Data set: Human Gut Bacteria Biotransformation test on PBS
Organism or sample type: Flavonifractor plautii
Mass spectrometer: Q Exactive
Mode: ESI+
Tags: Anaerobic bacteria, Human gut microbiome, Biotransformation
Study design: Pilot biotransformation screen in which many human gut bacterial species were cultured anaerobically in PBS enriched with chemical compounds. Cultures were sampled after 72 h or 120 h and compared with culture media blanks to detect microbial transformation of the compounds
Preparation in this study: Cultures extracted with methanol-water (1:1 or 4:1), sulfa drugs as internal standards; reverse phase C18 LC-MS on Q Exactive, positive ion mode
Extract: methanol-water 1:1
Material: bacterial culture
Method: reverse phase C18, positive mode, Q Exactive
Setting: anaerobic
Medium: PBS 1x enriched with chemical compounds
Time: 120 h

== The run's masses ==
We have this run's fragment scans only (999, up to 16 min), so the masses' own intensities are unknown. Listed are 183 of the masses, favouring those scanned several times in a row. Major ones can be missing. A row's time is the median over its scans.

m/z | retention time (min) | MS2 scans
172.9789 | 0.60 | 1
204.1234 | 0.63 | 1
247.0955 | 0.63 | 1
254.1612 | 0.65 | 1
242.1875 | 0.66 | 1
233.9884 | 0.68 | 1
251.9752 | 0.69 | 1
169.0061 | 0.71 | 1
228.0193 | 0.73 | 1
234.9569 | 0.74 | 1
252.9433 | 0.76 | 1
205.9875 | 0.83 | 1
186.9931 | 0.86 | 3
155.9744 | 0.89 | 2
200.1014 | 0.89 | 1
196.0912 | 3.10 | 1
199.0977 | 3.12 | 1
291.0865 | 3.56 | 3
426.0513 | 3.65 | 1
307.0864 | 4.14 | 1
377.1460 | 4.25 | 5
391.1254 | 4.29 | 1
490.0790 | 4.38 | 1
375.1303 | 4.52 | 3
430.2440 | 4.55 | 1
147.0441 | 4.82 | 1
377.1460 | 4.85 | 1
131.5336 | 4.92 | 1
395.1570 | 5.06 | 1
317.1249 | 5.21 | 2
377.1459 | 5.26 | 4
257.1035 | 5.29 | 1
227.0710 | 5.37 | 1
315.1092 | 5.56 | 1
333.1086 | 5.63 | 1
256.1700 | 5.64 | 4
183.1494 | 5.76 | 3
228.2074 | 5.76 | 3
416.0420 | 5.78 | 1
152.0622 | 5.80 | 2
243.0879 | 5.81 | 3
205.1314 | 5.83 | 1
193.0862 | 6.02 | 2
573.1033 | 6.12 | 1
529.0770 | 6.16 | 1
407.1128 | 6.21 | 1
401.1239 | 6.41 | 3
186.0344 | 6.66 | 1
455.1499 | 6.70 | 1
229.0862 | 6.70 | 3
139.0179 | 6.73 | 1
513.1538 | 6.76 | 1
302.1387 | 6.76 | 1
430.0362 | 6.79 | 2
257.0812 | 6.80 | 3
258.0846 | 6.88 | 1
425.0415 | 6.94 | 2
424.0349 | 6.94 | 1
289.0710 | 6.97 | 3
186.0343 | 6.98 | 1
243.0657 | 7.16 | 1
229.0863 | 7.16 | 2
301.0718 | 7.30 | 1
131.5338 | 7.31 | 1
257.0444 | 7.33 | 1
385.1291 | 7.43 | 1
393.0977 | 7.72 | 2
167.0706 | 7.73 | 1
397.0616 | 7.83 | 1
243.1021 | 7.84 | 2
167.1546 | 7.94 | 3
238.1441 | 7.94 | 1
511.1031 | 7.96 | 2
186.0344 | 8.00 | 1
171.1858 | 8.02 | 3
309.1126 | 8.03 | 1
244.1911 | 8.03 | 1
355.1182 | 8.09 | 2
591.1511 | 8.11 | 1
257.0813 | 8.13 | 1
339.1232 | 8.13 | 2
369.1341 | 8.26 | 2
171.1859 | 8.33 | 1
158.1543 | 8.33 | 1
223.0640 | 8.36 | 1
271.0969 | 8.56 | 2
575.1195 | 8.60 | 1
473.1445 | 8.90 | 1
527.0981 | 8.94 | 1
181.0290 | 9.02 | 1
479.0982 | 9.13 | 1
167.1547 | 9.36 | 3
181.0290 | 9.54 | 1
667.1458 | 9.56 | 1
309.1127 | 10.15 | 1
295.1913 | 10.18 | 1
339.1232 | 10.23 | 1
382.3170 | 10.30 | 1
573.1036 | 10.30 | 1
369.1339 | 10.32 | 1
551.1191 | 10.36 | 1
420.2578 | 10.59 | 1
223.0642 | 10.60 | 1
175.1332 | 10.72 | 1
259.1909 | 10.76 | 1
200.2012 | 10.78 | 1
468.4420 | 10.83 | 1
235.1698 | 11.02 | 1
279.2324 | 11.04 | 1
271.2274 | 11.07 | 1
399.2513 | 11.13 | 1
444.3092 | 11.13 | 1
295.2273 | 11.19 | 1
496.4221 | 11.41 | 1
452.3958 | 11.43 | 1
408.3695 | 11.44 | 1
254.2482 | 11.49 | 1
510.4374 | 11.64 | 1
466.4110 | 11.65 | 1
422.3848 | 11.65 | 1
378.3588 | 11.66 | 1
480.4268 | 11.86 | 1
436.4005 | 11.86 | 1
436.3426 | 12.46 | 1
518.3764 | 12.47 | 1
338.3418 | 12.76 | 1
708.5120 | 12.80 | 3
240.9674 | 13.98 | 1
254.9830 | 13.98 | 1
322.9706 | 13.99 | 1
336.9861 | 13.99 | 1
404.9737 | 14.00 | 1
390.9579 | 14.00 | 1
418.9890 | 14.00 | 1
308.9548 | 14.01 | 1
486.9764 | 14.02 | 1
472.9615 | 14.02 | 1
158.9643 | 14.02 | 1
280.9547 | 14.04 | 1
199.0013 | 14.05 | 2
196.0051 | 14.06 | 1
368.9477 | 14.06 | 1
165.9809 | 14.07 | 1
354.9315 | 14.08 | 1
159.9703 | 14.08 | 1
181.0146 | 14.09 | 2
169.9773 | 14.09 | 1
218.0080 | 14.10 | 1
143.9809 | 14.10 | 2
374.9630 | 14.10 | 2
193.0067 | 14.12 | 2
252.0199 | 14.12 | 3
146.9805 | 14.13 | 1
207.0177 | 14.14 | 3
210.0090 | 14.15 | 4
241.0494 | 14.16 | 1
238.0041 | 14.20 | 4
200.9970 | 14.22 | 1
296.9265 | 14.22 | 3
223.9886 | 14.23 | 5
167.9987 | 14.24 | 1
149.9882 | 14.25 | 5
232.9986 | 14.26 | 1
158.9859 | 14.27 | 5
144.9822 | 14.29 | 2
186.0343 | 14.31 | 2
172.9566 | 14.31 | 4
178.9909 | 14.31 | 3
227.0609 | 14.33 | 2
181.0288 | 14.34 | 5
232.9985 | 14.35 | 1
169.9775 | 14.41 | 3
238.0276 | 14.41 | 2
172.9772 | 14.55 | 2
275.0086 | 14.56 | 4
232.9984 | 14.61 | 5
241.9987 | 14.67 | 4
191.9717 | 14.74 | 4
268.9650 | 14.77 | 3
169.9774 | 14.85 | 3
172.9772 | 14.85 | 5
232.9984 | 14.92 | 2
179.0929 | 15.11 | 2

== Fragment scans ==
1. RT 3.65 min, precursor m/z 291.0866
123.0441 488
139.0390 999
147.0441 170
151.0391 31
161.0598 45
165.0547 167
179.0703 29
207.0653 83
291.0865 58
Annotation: Neutral formula C15H14O6 ([M+H]+); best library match epicatechin, SMILES Oc1cc(O)c2c(c1)OC(c1ccc(O)c(O)c1)C(O)C2. The isomer 3`,4,4`,5,7-Pentahydroxyflavan (Oc1cc(O)c2c(c1)OC(c1ccc(O)c(O)c1)CC2O) fits about as well. Compound class: Flavonoids.
Peaks: m/z 291.0865 C15H15O6+ (precursor); m/z 207.0653 C11H11O4+ (C4H4O2 lost); m/z 179.0703 C10H11O3+ (C5H4O3 lost); m/z 165.0547 C9H9O3+ (C6H6O3 lost); m/z 161.0598 C10H9O2+ (C5H6O4 lost); m/z 151.0391 C8H7O3+ (C7H8O3 lost); m/z 147.0441 C9H7O2+ (C6H8O4 lost); m/z 139.0390 C7H7O3+ (C8H8O3 lost); m/z 123.0441 C7H7O2+ (C8H8O4 lost)

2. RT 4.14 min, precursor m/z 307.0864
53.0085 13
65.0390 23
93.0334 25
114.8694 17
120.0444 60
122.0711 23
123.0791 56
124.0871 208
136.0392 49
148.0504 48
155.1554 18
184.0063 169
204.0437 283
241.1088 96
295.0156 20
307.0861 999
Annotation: Likely Cc1cc(C)nc(NS(=O)(=O)c2ccc(NC=O)cc2)n1 (C13H14N4O3S, [M+H]+). Class: Benzene and substituted derivatives.
Chance of each structure for C13H14N4O3S [M+H]+: 73% Cc1cc(C)nc(NS(=O)(=O)c2ccc(NC=O)cc2)n1; 27% none of these
Peaks: m/z 307.0861 C13H15N4O3S+ (precursor); m/z 241.1088 C13H13N4O+ (H2O2S lost); m/z 204.0437 C6H10N3O3S+ (C7H5N lost); m/z 184.0063 C7H6NO3S+ (C6H9N3 lost); m/z 148.0504 C7H6N3O+ (C6H9NO2S lost); m/z 136.0392 C7H6NO2+ (C6H9N3OS lost); m/z 124.0871 C6H10N3+ (C7H5NO3S lost); m/z 123.0791 C6H9N3+•; m/z 122.0711 C6H8N3+ (C7H7NO3S lost); m/z 120.0444 C7H6NO+ (C6H9N3O2S lost); m/z 93.0334 C6H5O+; m/z 65.0390 C5H5+

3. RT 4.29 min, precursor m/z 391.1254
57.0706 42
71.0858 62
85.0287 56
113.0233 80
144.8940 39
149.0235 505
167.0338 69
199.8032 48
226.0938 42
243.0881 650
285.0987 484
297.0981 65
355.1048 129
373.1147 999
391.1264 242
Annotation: Tentatively Cc1cc2nc3c(=O)[nH]c(=O)nc-3n(CC(O)C(O)C(O)C(=O)O)c2cc1C (C17H18N4O7, [M+H]+). Class: Pteridines and derivatives.
Chance of each structure for C17H18N4O7 [M+H]+: 61% Cc1cc2nc3c(=O)[nH]c(=O)nc-3n(CC(O)C(O)C(O)C(=O)O)c2cc1C; 39% none of these
Peaks: m/z 391.1264 C17H19N4O7+ (precursor); m/z 373.1147 C17H17N4O6+ (H2O lost); m/z 355.1048 C17H15N4O5+ (2 H2O lost); m/z 285.0987 C14H13N4O3+ (C3H6O4 lost); m/z 243.0881 C12H11N4O2+ (C5H8O5 lost); m/z 167.0338 C8H7O4+; m/z 149.0235 C8H5O3+; m/z 113.0233 C5H5O3+; m/z 85.0287 C4H5O2+; m/z 71.0858 C5H11+; m/z 57.0706 C4H9+

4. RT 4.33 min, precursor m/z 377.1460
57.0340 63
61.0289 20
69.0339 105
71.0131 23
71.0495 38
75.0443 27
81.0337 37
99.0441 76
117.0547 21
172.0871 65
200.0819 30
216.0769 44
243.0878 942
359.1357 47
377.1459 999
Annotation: [M+H]+ of Riboflavin (C17H20N4O6); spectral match. c1(O)nc(=O)nc2n(CC(O)C(O)C(O)CO)c3cc(C)c(C)cc3nc1-2. (Organoheterocyclic compounds / Pteridines and derivatives).
Peaks: m/z 377.1459 C17H21N4O6+ (precursor); m/z 359.1357 C17H19N4O5+ (H2O lost); m/z 243.0878 C12H11N4O2+ (C5H10O4 lost); m/z 216.0769 C11H10N3O2+ (C6H11NO4 lost); m/z 200.0819 C11H10N3O+ (C6H11NO5 lost); m/z 172.0871 C10H10N3+; m/z 117.0547 C5H9O3+; m/z 99.0441 C5H7O2+; m/z 81.0337 C5H5O+; m/z 75.0443 C3H7O2+; m/z 71.0495 C4H7O+; m/z 71.0131 C3H3O2+; m/z 69.0339 C4H5O+; m/z 61.0289 C2H5O2+; m/z 57.0340 C3H5O+

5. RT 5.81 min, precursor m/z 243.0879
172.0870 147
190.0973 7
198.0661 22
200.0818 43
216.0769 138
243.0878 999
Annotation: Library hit: lumichrome; C12H10N4O2; [M+H]+; Cc1cc2nc3nc(O)nc(O)c3nc2cc1C. (Pteridines and derivatives).
Peaks: m/z 243.0878 C12H11N4O2+ (precursor); m/z 216.0769 C11H10N3O2+ (HCN lost); m/z 200.0818 C11H10N3O+ (HNCO lost); m/z 198.0661 C11H8N3O+ (CH3NO lost); m/z 172.0870 C10H10N3+ (C2HNO2 lost)

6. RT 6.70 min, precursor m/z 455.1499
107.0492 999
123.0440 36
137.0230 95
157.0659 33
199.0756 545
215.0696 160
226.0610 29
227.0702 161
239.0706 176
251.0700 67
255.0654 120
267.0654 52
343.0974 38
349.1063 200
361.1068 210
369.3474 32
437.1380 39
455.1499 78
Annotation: [M+H]+ of epsilon-viniferin (C28H22O6); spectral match. c1c(O)cc(O)cc1C1c2c(C=Cc3ccc(O)cc3)cc(O)cc2OC1c1ccc(O)cc1. (Phenylpropanoids and polyketides > 2-arylbenzofuran flavonoids).
Peaks: m/z 455.1499 C28H23O6+ (precursor); m/z 361.1068 C22H17O5+ (C6H6O lost); m/z 349.1063 C21H17O5+ (C7H6O lost); m/z 343.0974 C22H15O4+ (C6H8O2 lost); m/z 267.0654 C16H11O4+ (C12H12O2 lost); m/z 255.0654 C15H11O4+; m/z 251.0700 C16H11O3+; m/z 239.0706 C15H11O3+; m/z 227.0702 C14H11O3+; m/z 215.0696 C13H11O3+; m/z 199.0756 C13H11O2+; m/z 137.0230 C7H5O3+; m/z 123.0440 C7H7O2+; m/z 107.0492 C7H7O+

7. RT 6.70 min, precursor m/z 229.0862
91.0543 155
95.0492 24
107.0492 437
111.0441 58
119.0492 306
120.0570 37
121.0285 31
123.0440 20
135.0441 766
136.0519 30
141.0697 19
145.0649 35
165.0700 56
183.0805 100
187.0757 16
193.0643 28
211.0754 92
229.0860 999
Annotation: Likely O=C1C=C(C=Cc2ccc(O)cc2)C=C(O)C1 (C14H12O3, [M+H]+). Class: Stilbenes.
Chance of each structure for C14H12O3 [M+H]+: 75% O=C1C=C(C=Cc2ccc(O)cc2)C=C(O)C1; 25% none of these
Peaks: m/z 229.0860 C14H13O3+ (precursor); m/z 211.0754 C14H11O2+ (H2O lost); m/z 183.0805 C13H11O+ (CH2O2 lost); m/z 165.0700 C13H9+ (CH2O2 + H2O lost); m/z 145.0649 C10H9O+ (C4H4O2 lost); m/z 135.0441 C8H7O2+ (C6H6O lost); m/z 121.0285 C7H5O2+ (C7H8O lost); m/z 119.0492 C8H7O+ (C6H6O2 lost); m/z 111.0441 C6H7O2+ (C8H6O lost); m/z 107.0492 C7H7O+ (C7H6O2 lost); m/z 91.0543 C7H7+ benzyl/tropylium

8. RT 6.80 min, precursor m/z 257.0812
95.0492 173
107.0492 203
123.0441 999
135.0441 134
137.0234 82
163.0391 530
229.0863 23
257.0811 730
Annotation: [M+H]+, C15H12O4, O=C1c2ccc(O)cc2OCC1c1ccc(O)cc1, Dihydrodaidzein [level 2]. Belongs to Phenylpropanoids and polyketides > Isoflavonoids.
Peaks: m/z 257.0811 C15H13O4+ (precursor); m/z 229.0863 C14H13O3+ (CO lost); m/z 163.0391 C9H7O3+ (C6H6O lost); m/z 137.0234 C7H5O3+ (C8H8O lost); m/z 135.0441 C8H7O2+ (C7H6O2 lost); m/z 123.0441 C7H7O2+ (C8H6O2 lost); m/z 107.0492 C7H7O+ (C8H6O3 lost); m/z 95.0492 C6H7O+ (C9H6O3 lost)

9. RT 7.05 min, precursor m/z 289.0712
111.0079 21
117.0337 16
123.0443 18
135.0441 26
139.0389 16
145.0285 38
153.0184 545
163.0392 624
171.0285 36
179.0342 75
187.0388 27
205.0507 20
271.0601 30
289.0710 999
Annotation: Level 2: Eriodictyol | C15H12O6 | [M+H]+ | O=C1CC(c2ccc(O)c(O)c2)Oc2cc(O)cc(O)c21 The spectrum does not separate it from O=C1c2cc(O)cc(O)c2OCC1c1ccc(O)c(O)c1. Belongs to Phenylpropanoids and polyketides > Flavonoids.
Peaks: m/z 289.0710 C15H13O6+ (precursor); m/z 271.0601 C15H11O5+ (H2O lost); m/z 205.0507 C11H9O4+ (C4H4O2 lost); m/z 187.0388 C11H7O3+ (C4H6O3 lost); m/z 179.0342 C9H7O4+ (C6H6O2 lost); m/z 171.0285 C7H7O5+ (C8H6O lost); m/z 163.0392 C9H7O3+ (C6H6O3 lost); m/z 153.0184 C7H5O4+ (C8H8O2 lost); m/z 145.0285 C9H5O2+ (C6H8O4 lost); m/z 139.0389 C7H7O3+ (C8H6O3 lost); m/z 135.0441 C8H7O2+ (C7H6O4 lost); m/z 123.0443 C7H7O2+ (C8H6O4 lost); m/z 117.0337 C8H5O+ (C7H8O5 lost); m/z 111.0079 C5H3O3+ (C10H10O3 lost)

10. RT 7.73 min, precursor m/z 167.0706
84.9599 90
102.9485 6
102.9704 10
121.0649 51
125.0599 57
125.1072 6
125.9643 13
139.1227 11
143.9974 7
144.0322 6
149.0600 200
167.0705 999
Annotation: Likely Paeonol, COc1ccc(C(C)=O)c(O)c1 (C9H10O3, [M+H]+). Class: Organooxygen compounds.
Chance of each structure for C9H10O3 [M+H]+: 80% Paeonol, COc1ccc(C(C)=O)c(O)c1; 5% 2'-Hydroxy-5'-methoxyacetophenone, COc1ccc(O)c(C(C)=O)c1; 3% COc1cccc(O)c1C(C)=O; 12% none of these
Peaks: m/z 167.0705 C9H11O3+ (precursor); m/z 149.0600 C9H9O2+ (H2O lost); m/z 125.0599 C7H9O2+ (C2H2O lost); m/z 121.0649 C8H9O+ (CH2O2 lost)

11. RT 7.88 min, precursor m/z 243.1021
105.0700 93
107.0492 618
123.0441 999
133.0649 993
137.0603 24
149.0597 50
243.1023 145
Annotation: Equol, C15H14O3, [M+H]+, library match (level 2). SMILES Oc1ccc(C2COc3cc(O)ccc3C2)cc1. Class: Isoflavonoids.
Peaks: m/z 243.1023 C15H15O3+ (precursor); m/z 149.0597 C9H9O2+ (C6H6O lost); m/z 137.0603 C8H9O2+ (C7H6O lost); m/z 133.0649 C9H9O+ (C6H6O2 lost); m/z 123.0441 C7H7O2+ (C8H8O lost); m/z 107.0492 C7H7O+ hydroxybenzyl; m/z 105.0700 C8H9+ (C7H6O3 lost)

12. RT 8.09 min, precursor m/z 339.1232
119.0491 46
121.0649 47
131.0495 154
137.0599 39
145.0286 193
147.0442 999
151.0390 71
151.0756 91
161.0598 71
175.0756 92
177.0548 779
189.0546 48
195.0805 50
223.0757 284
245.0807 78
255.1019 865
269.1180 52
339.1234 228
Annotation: Putatively Demethoxycurcumin (C20H18O5, [M+H]+): COc1cc(C=CC(=O)CC(=O)C=Cc2ccc(O)cc2)ccc1O. (Diarylheptanoids).
Peaks: m/z 339.1234 C20H19O5+ (precursor); m/z 269.1180 C17H17O3+ (C3H2O2 lost); m/z 255.1019 C16H15O3+ (C4H4O2 lost); m/z 223.0757 C15H11O2+ (C5H8O3 lost); m/z 195.0805 C14H11O+ (C6H8O4 lost); m/z 189.0546 C11H9O3+ (C9H10O2 lost); m/z 177.0548 C10H9O3+ feruloyl acylium; m/z 175.0756 C11H11O2+ (C9H8O3 lost); m/z 161.0598 C10H9O2+ (C10H10O3 lost); m/z 151.0756 C9H11O2+ (C11H8O3 lost); m/z 151.0390 C8H7O3+ (C12H12O2 lost); m/z 147.0442 C9H7O2+ coumaroyl acylium; m/z 145.0286 C9H5O2+ (C11H14O3 lost); m/z 137.0599 C8H9O2+; m/z 131.0495 C9H7O+; m/z 121.0649 C8H9O+; m/z 119.0491 C8H7O+

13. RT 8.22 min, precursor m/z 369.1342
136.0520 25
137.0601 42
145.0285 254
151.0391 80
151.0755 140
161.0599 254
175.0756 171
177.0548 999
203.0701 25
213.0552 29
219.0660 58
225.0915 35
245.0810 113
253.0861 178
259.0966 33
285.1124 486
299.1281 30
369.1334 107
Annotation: C21H20O6, seen as [M+H]+. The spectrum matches curcumin, Oc1ccc(C=CC(=O)CC(=O)C=Cc2ccc(O)c(OC)c2)cc1OC (MSI level 2). The spectrum does not separate it from COc1ccc(C=CC(=O)CC(=O)C=Cc2cccc(O)c2OC)cc1O. (Phenylpropanoids and polyketides > Diarylheptanoids).
Peaks: m/z 369.1334 C21H21O6+ (precursor); m/z 299.1281 C18H19O4+ (C3H2O2 lost); m/z 285.1124 C17H17O4+ (C4H4O2 lost); m/z 259.0966 C15H15O4+ (C6H6O2 lost); m/z 253.0861 C16H13O3+ (C5H8O3 lost); m/z 245.0810 C14H13O4+ (C7H8O2 lost); m/z 225.0915 C15H13O2+ (C6H8O4 lost); m/z 219.0660 C12H11O4+ (C9H10O2 lost); m/z 213.0552 C13H9O3+ (C8H12O3 lost); m/z 203.0701 C12H11O3+ (C9H10O3 lost); m/z 177.0548 C10H9O3+ (C11H12O3 lost); m/z 175.0756 C11H11O2+ (C10H10O4 lost); m/z 161.0599 C10H9O2+; m/z 151.0755 C9H11O2+; m/z 151.0391 C8H7O3+; m/z 145.0285 C9H5O2+; m/z 137.0601 C8H9O2+

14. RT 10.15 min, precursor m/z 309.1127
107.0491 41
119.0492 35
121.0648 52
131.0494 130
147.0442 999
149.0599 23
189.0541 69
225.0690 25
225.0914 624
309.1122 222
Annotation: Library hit: Bisdemethoxycurcumin; C19H16O4; [M+H]+; O=C(C=Cc1ccc(O)cc1)CC(=O)C=Cc1ccc(O)cc1. Ambiguous: 5-hydroxy-1,7-bis(4-hydroxyphenyl)hepta-1,4,6-trien-3-one (O=C(C=Cc1ccc(O)cc1)C=C(O)C=Cc1ccc(O)cc1) fits too. Class: Diarylheptanoids.
Peaks: m/z 309.1122 C19H17O4+ (precursor); m/z 225.0914 C15H13O2+ (C4H4O2 lost); m/z 189.0541 C11H9O3+ (C8H8O lost); m/z 149.0599 C9H9O2+ (C10H8O2 lost); m/z 147.0442 C9H7O2+ (C10H10O2 lost); m/z 131.0494 C9H7O+ (C10H10O3 lost); m/z 121.0648 C8H9O+ (C11H8O3 lost); m/z 119.0492 C8H7O+ (C11H10O3 lost); m/z 107.0491 C7H7O+

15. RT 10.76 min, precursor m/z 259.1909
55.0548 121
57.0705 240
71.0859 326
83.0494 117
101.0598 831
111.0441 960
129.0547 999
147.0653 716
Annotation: Likely Mono(2-ethylhexyl) adipate, CCCCC(CC)COC(=O)CCCCC(=O)O or a close isomer (C14H26O4, [M+H]+). Class: Fatty Acyls.
Chance of each structure for C14H26O4 [M+H]+: 40% Mono(2-ethylhexyl) adipate, CCCCC(CC)COC(=O)CCCCC(=O)O; 4% Diisobutyl adipate, CC(C)COC(=O)CCCCC(=O)OCC(C)C; 56% none of these
Peaks: m/z 147.0653 C6H11O4+ (C8H16 lost); m/z 129.0547 C6H9O3+ (C8H18O lost); m/z 111.0441 C6H7O2+; m/z 101.0598 C5H9O2+ (C9H18O2 lost); m/z 83.0494 C5H7O+ (C9H20O3 lost); m/z 71.0859 C5H11+ (C9H16O4 lost); m/z 57.0705 C4H9+; m/z 55.0548 C4H7+

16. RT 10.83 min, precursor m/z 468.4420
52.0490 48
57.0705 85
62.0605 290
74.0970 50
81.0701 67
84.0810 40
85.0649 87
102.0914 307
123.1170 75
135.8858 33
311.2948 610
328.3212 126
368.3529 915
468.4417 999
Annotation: Likely CCCCCCCCCCCCCCCCCC(=O)OCCN1C(C)(C)CC(O)CC1(C)C or a close isomer (C29H57NO3, [M+H]+). Class: Fatty Acyls.
Peaks: m/z 468.4417 C29H58NO3+ (precursor); m/z 368.3529 C23H46NO2+ (C6H12O lost); m/z 328.3212 C20H42NO2+ (C9H16O lost); m/z 311.2948 C20H39O2+ (C9H19NO lost); m/z 123.1170 C9H15+; m/z 102.0914 C5H12NO+; m/z 85.0649 C5H9O+; m/z 84.0810 C5H10N+; m/z 81.0701 C6H9+; m/z 74.0970 C4H12N+; m/z 62.0605 C2H8NO+; m/z 57.0705 C4H9+

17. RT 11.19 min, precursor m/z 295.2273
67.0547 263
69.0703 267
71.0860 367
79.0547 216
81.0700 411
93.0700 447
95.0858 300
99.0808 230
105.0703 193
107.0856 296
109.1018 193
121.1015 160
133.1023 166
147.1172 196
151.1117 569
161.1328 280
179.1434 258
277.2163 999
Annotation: Tentatively the lipid FA 18:3;O (C18H30O3, [M+H]+).
Peaks: m/z 277.2163 C18H29O2+ (H2O lost); m/z 179.1434 C12H19O+ (C6H12O2 lost); m/z 161.1328 C12H17+ (C6H14O3 lost); m/z 151.1117 C10H15O+ (C8H16O2 lost); m/z 147.1172 C11H15+ (C7H16O3 lost); m/z 121.1015 C9H13+ (C9H18O3 lost); m/z 109.1018 C8H13+ (C10H18O3 lost); m/z 107.0856 C8H11+ (C10H20O3 lost); m/z 105.0703 C8H9+ (C10H22O3 lost); m/z 99.0808 C6H11O+ (C12H20O2 lost); m/z 95.0858 C7H11+; m/z 93.0700 C7H9+; m/z 81.0700 C6H9+; m/z 79.0547 C6H7+; m/z 71.0860 C5H11+; m/z 69.0703 C5H9+; m/z 67.0547 C5H7+

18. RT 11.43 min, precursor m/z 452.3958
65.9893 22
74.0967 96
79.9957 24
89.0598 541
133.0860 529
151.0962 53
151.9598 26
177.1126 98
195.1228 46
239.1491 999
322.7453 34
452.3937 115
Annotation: Likely CCCCCCCCCCCCCCOCCOCCOCCOCCOCCO or a close isomer (C24H50O6, [M+NH4]+). Class: Organooxygen compounds.
Peaks: m/z 452.3937 C24H54NO6+ (precursor); m/z 239.1491 C10H23O6+; m/z 195.1228 C8H19O5+; m/z 151.0962 C6H15O4+

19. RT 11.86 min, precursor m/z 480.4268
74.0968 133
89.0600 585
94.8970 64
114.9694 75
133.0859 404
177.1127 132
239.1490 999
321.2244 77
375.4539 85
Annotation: [M+NH4]+ of C26H54O6; a weak lead is 2-[2-[2-[2-(2-hexadecoxyethoxy)ethoxy]ethoxy]ethoxy]ethanol, CCCCCCCCCCCCCCCCOCCOCCOCCOCCOCCO or something close to it. Class: Organooxygen compounds.
Peaks: m/z 239.1490 C10H23O6+

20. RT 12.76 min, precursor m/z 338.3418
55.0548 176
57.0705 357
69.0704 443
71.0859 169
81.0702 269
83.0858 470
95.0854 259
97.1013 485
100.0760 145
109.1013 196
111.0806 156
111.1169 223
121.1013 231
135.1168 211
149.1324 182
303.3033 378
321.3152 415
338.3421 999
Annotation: C22H43NO, seen as [M+H]+: FA 22:1 amide. (fatty acid amide).
Peaks: m/z 338.3421 C22H44NO+ (precursor); m/z 321.3152 C22H41O+ (NH3 lost); m/z 149.1324 C11H17+; m/z 135.1168 C10H15+; m/z 121.1013 C9H13+; m/z 111.1169 C8H15+; m/z 111.0806 C7H11O+; m/z 109.1013 C8H13+; m/z 100.0760 C5H10NO+; m/z 97.1013 C7H13+; m/z 95.0854 C7H11+; m/z 83.0858 C6H11+; m/z 81.0702 C6H9+; m/z 71.0859 C5H11+; m/z 69.0704 C5H9+; m/z 57.0705 C4H9+; m/z 55.0548 C4H7+

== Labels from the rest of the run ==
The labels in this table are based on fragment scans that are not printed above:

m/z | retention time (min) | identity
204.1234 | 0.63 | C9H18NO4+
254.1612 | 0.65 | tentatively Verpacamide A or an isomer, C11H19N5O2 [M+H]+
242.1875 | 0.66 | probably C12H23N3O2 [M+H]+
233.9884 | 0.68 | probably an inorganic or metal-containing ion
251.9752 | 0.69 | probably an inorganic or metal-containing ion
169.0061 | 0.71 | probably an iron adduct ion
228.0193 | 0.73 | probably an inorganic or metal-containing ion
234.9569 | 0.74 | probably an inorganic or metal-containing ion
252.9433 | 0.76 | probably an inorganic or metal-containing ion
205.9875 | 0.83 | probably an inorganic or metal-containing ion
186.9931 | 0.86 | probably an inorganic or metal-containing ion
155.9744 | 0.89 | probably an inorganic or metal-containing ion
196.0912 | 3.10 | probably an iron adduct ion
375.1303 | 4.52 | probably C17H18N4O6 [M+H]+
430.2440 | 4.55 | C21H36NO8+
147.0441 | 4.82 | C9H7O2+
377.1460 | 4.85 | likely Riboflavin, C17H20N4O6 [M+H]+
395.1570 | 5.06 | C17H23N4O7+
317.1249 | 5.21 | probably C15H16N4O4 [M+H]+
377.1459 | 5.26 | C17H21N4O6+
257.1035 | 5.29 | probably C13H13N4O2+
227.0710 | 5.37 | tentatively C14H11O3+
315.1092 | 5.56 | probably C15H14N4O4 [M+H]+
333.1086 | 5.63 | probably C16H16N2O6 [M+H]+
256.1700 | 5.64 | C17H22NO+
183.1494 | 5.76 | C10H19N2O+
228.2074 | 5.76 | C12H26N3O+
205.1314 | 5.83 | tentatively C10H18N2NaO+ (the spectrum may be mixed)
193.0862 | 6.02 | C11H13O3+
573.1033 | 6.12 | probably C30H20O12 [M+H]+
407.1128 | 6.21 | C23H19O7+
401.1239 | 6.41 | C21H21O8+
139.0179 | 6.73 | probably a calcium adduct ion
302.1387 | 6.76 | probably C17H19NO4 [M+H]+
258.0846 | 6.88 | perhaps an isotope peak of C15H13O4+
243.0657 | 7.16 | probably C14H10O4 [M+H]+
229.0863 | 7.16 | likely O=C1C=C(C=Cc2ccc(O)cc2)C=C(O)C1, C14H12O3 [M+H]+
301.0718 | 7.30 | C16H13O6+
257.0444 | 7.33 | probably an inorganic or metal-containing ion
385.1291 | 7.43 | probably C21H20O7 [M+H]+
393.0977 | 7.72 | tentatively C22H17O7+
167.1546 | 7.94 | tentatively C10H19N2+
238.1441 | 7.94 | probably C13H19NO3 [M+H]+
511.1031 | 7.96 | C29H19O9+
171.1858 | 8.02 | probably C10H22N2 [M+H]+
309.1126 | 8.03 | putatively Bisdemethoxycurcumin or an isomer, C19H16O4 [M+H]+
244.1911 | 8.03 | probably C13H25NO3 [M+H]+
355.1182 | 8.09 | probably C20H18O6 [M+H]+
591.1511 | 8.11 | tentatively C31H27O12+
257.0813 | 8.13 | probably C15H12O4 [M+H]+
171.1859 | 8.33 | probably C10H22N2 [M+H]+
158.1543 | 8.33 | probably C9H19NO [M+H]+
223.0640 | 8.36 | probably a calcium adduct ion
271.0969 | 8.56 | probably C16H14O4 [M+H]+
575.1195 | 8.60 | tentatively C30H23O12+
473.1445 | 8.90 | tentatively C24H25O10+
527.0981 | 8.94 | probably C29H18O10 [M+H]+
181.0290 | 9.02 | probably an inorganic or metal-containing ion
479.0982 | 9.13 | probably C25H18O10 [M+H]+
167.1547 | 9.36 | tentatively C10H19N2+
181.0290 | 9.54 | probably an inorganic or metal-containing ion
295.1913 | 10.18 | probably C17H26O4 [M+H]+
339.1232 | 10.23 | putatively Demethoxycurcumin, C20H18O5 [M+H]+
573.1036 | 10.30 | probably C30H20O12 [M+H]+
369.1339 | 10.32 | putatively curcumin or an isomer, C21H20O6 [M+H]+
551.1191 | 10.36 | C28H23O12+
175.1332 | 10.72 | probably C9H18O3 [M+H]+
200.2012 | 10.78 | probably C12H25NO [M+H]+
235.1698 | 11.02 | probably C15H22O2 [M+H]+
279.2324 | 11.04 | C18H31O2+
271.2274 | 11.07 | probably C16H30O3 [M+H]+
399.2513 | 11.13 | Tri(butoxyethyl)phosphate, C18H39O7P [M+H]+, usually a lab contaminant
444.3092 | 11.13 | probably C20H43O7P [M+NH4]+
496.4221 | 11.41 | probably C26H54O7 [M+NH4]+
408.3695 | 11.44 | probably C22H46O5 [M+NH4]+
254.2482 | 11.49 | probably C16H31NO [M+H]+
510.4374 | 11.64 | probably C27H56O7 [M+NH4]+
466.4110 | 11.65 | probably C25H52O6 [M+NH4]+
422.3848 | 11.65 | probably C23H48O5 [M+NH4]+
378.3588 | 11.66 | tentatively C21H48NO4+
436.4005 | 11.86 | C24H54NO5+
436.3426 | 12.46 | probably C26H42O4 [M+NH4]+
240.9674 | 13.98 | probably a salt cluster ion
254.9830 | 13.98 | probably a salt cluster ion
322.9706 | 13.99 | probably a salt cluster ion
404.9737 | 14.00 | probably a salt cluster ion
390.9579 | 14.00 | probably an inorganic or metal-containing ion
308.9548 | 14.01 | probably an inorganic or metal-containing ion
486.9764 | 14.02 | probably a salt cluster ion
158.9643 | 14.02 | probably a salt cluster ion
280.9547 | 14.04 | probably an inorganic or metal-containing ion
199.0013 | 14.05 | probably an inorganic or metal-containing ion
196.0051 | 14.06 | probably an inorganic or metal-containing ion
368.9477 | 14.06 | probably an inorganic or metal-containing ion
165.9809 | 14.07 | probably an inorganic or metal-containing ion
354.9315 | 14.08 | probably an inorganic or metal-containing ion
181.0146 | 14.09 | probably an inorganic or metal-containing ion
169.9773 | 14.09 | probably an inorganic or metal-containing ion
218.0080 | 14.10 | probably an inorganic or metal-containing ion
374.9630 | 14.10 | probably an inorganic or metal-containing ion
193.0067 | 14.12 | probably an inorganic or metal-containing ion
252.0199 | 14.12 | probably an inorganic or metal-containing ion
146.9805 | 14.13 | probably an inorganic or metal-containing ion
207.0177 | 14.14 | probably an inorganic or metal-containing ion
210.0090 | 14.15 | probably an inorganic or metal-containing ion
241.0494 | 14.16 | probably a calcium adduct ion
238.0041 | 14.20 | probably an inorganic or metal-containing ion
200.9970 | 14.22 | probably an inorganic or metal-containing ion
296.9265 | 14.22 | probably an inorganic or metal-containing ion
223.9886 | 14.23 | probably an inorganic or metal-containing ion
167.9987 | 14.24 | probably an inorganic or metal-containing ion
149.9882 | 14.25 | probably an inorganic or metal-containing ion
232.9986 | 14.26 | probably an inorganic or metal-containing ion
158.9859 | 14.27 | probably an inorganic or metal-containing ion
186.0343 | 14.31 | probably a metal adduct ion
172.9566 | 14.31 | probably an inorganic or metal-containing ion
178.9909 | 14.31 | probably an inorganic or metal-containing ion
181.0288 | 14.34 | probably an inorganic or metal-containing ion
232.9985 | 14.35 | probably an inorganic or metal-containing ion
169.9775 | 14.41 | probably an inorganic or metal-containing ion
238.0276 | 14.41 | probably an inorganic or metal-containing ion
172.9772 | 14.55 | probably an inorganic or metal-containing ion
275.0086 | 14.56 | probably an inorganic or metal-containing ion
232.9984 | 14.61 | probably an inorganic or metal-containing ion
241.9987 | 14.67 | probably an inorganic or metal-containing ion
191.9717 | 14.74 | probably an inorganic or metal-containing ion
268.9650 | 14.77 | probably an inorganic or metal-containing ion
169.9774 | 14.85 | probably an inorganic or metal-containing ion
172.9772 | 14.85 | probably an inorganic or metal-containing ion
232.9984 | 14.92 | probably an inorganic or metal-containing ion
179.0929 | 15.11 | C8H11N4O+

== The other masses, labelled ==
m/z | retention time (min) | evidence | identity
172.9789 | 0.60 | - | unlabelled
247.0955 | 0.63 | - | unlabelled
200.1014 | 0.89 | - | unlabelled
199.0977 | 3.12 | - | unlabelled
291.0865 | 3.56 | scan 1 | putatively epicatechin or an isomer, C15H14O6 [M+H]+
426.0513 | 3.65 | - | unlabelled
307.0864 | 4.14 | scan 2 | likely Cc1cc(C)nc(NS(=O)(=O)c2ccc(NC=O)cc2)n1, C13H14N4O3S [M+H]+
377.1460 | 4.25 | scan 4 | putatively Riboflavin, C17H20N4O6 [M+H]+
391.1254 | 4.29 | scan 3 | tentatively Cc1cc2nc3c(=O)[nH]c(=O)nc-3n(CC(O)C(O)C(O)C(=O)O)c2cc1C, C17H18N4O7 [M+H]+
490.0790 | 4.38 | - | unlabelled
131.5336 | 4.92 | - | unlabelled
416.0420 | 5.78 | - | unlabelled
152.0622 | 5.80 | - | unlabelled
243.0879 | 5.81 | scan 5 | putatively lumichrome, C12H10N4O2 [M+H]+
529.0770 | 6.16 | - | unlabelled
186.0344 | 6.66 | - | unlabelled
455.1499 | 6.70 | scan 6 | putatively epsilon-viniferin, C28H22O6 [M+H]+
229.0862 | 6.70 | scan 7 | likely O=C1C=C(C=Cc2ccc(O)cc2)C=C(O)C1, C14H12O3 [M+H]+
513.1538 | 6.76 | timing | probably [2M+H]+ of the molecule that gives 257.0812 (putatively Dihydrodaidzein)
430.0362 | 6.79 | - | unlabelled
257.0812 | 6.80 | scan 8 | putatively Dihydrodaidzein, C15H12O4 [M+H]+
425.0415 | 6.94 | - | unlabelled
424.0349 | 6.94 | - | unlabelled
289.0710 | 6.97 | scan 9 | putatively Eriodictyol or an isomer, C15H12O6 [M+H]+
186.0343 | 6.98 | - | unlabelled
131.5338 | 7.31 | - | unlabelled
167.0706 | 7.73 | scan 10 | likely Paeonol, C9H10O3 [M+H]+
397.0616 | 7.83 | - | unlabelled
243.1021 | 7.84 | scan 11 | putatively Equol, C15H14O3 [M+H]+
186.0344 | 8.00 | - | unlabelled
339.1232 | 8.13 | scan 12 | putatively Demethoxycurcumin, C20H18O5 [M+H]+
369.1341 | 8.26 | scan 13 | putatively curcumin or an isomer, C21H20O6 [M+H]+
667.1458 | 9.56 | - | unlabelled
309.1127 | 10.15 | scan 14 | putatively Bisdemethoxycurcumin or an isomer, C19H16O4 [M+H]+
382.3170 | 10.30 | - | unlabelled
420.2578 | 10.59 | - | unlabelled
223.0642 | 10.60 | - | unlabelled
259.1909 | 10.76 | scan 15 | likely Mono(2-ethylhexyl) adipate or an isomer, C14H26O4 [M+H]+, usually a lab contaminant
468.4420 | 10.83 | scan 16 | likely CCCCCCCCCCCCCCCCCC(=O)OCCN1C(C)(C)CC(O)CC1(C)C or an isomer, C29H57NO3 [M+H]+, usually a lab contaminant
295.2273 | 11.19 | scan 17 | tentatively FA 18:3;O, C18H30O3 [M+H]+
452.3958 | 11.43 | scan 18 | likely CCCCCCCCCCCCCCOCCOCCOCCOCCOCCO or an isomer, C24H50O6 [M+NH4]+, usually a lab contaminant
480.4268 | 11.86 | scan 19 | tentatively 2-[2-[2-[2-(2-hexadecoxyethoxy)ethoxy]ethoxy]ethoxy]ethanol or an isomer, C26H54O6 [M+NH4]+, usually a lab contaminant
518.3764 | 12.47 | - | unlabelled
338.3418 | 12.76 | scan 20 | putatively FA 22:1 amide, C22H43NO [M+H]+, usually a lab contaminant
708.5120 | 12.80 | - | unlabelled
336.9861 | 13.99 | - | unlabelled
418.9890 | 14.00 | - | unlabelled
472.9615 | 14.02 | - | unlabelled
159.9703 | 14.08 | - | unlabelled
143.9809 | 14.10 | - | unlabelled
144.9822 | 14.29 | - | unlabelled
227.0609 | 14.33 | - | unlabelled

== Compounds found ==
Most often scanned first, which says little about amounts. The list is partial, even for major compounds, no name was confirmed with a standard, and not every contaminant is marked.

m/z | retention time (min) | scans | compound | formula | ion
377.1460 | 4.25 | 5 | putatively Riboflavin | C17H20N4O6 | [M+H]+
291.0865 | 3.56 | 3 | putatively epicatechin or an isomer | C15H14O6 | [M+H]+
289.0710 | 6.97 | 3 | putatively Eriodictyol or an isomer | C15H12O6 | [M+H]+
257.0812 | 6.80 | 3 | putatively Dihydrodaidzein | C15H12O4 | [M+H]+
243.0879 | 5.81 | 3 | putatively lumichrome | C12H10N4O2 | [M+H]+
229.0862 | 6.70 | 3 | likely O=C1C=C(C=Cc2ccc(O)cc2)C=C(O)C1 | C14H12O3 | [M+H]+
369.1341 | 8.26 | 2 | putatively curcumin or an isomer | C21H20O6 | [M+H]+
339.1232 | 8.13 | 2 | putatively Demethoxycurcumin | C20H18O5 | [M+H]+
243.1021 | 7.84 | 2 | putatively Equol | C15H14O3 | [M+H]+
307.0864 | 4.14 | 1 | likely Cc1cc(C)nc(NS(=O)(=O)c2ccc(NC=O)cc2)n1 | C13H14N4O3S | [M+H]+
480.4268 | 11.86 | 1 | tentatively 2-[2-[2-[2-(2-hexadecoxyethoxy)ethoxy]ethoxy]ethoxy]ethanol or an isomer, usually a lab contaminant | C26H54O6 | [M+NH4]+
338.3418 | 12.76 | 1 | putatively FA 22:1 amide, usually a lab contaminant | C22H43NO | [M+H]+
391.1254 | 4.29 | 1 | tentatively Cc1cc2nc3c(=O)[nH]c(=O)nc-3n(CC(O)C(O)C(O)C(=O)O)c2cc1C | C17H18N4O7 | [M+H]+
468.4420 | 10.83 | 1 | likely CCCCCCCCCCCCCCCCCC(=O)OCCN1C(C)(C)CC(O)CC1(C)C or an isomer, usually a lab contaminant | C29H57NO3 | [M+H]+
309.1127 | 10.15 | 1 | putatively Bisdemethoxycurcumin or an isomer | C19H16O4 | [M+H]+
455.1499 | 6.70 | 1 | putatively epsilon-viniferin | C28H22O6 | [M+H]+
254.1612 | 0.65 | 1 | tentatively Verpacamide A or an isomer | C11H19N5O2 | [M+H]+
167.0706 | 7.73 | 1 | likely Paeonol | C9H10O3 | [M+H]+
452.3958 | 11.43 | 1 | likely CCCCCCCCCCCCCCOCCOCCOCCOCCOCCO or an isomer, usually a lab contaminant | C24H50O6 | [M+NH4]+
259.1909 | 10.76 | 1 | likely Mono(2-ethylhexyl) adipate or an isomer, usually a lab contaminant | C14H26O4 | [M+H]+
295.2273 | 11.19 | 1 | tentatively FA 18:3;O | C18H30O3 | [M+H]+
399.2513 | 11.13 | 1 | Tri(butoxyethyl)phosphate, usually a lab contaminant | C18H39O7P | [M+H]+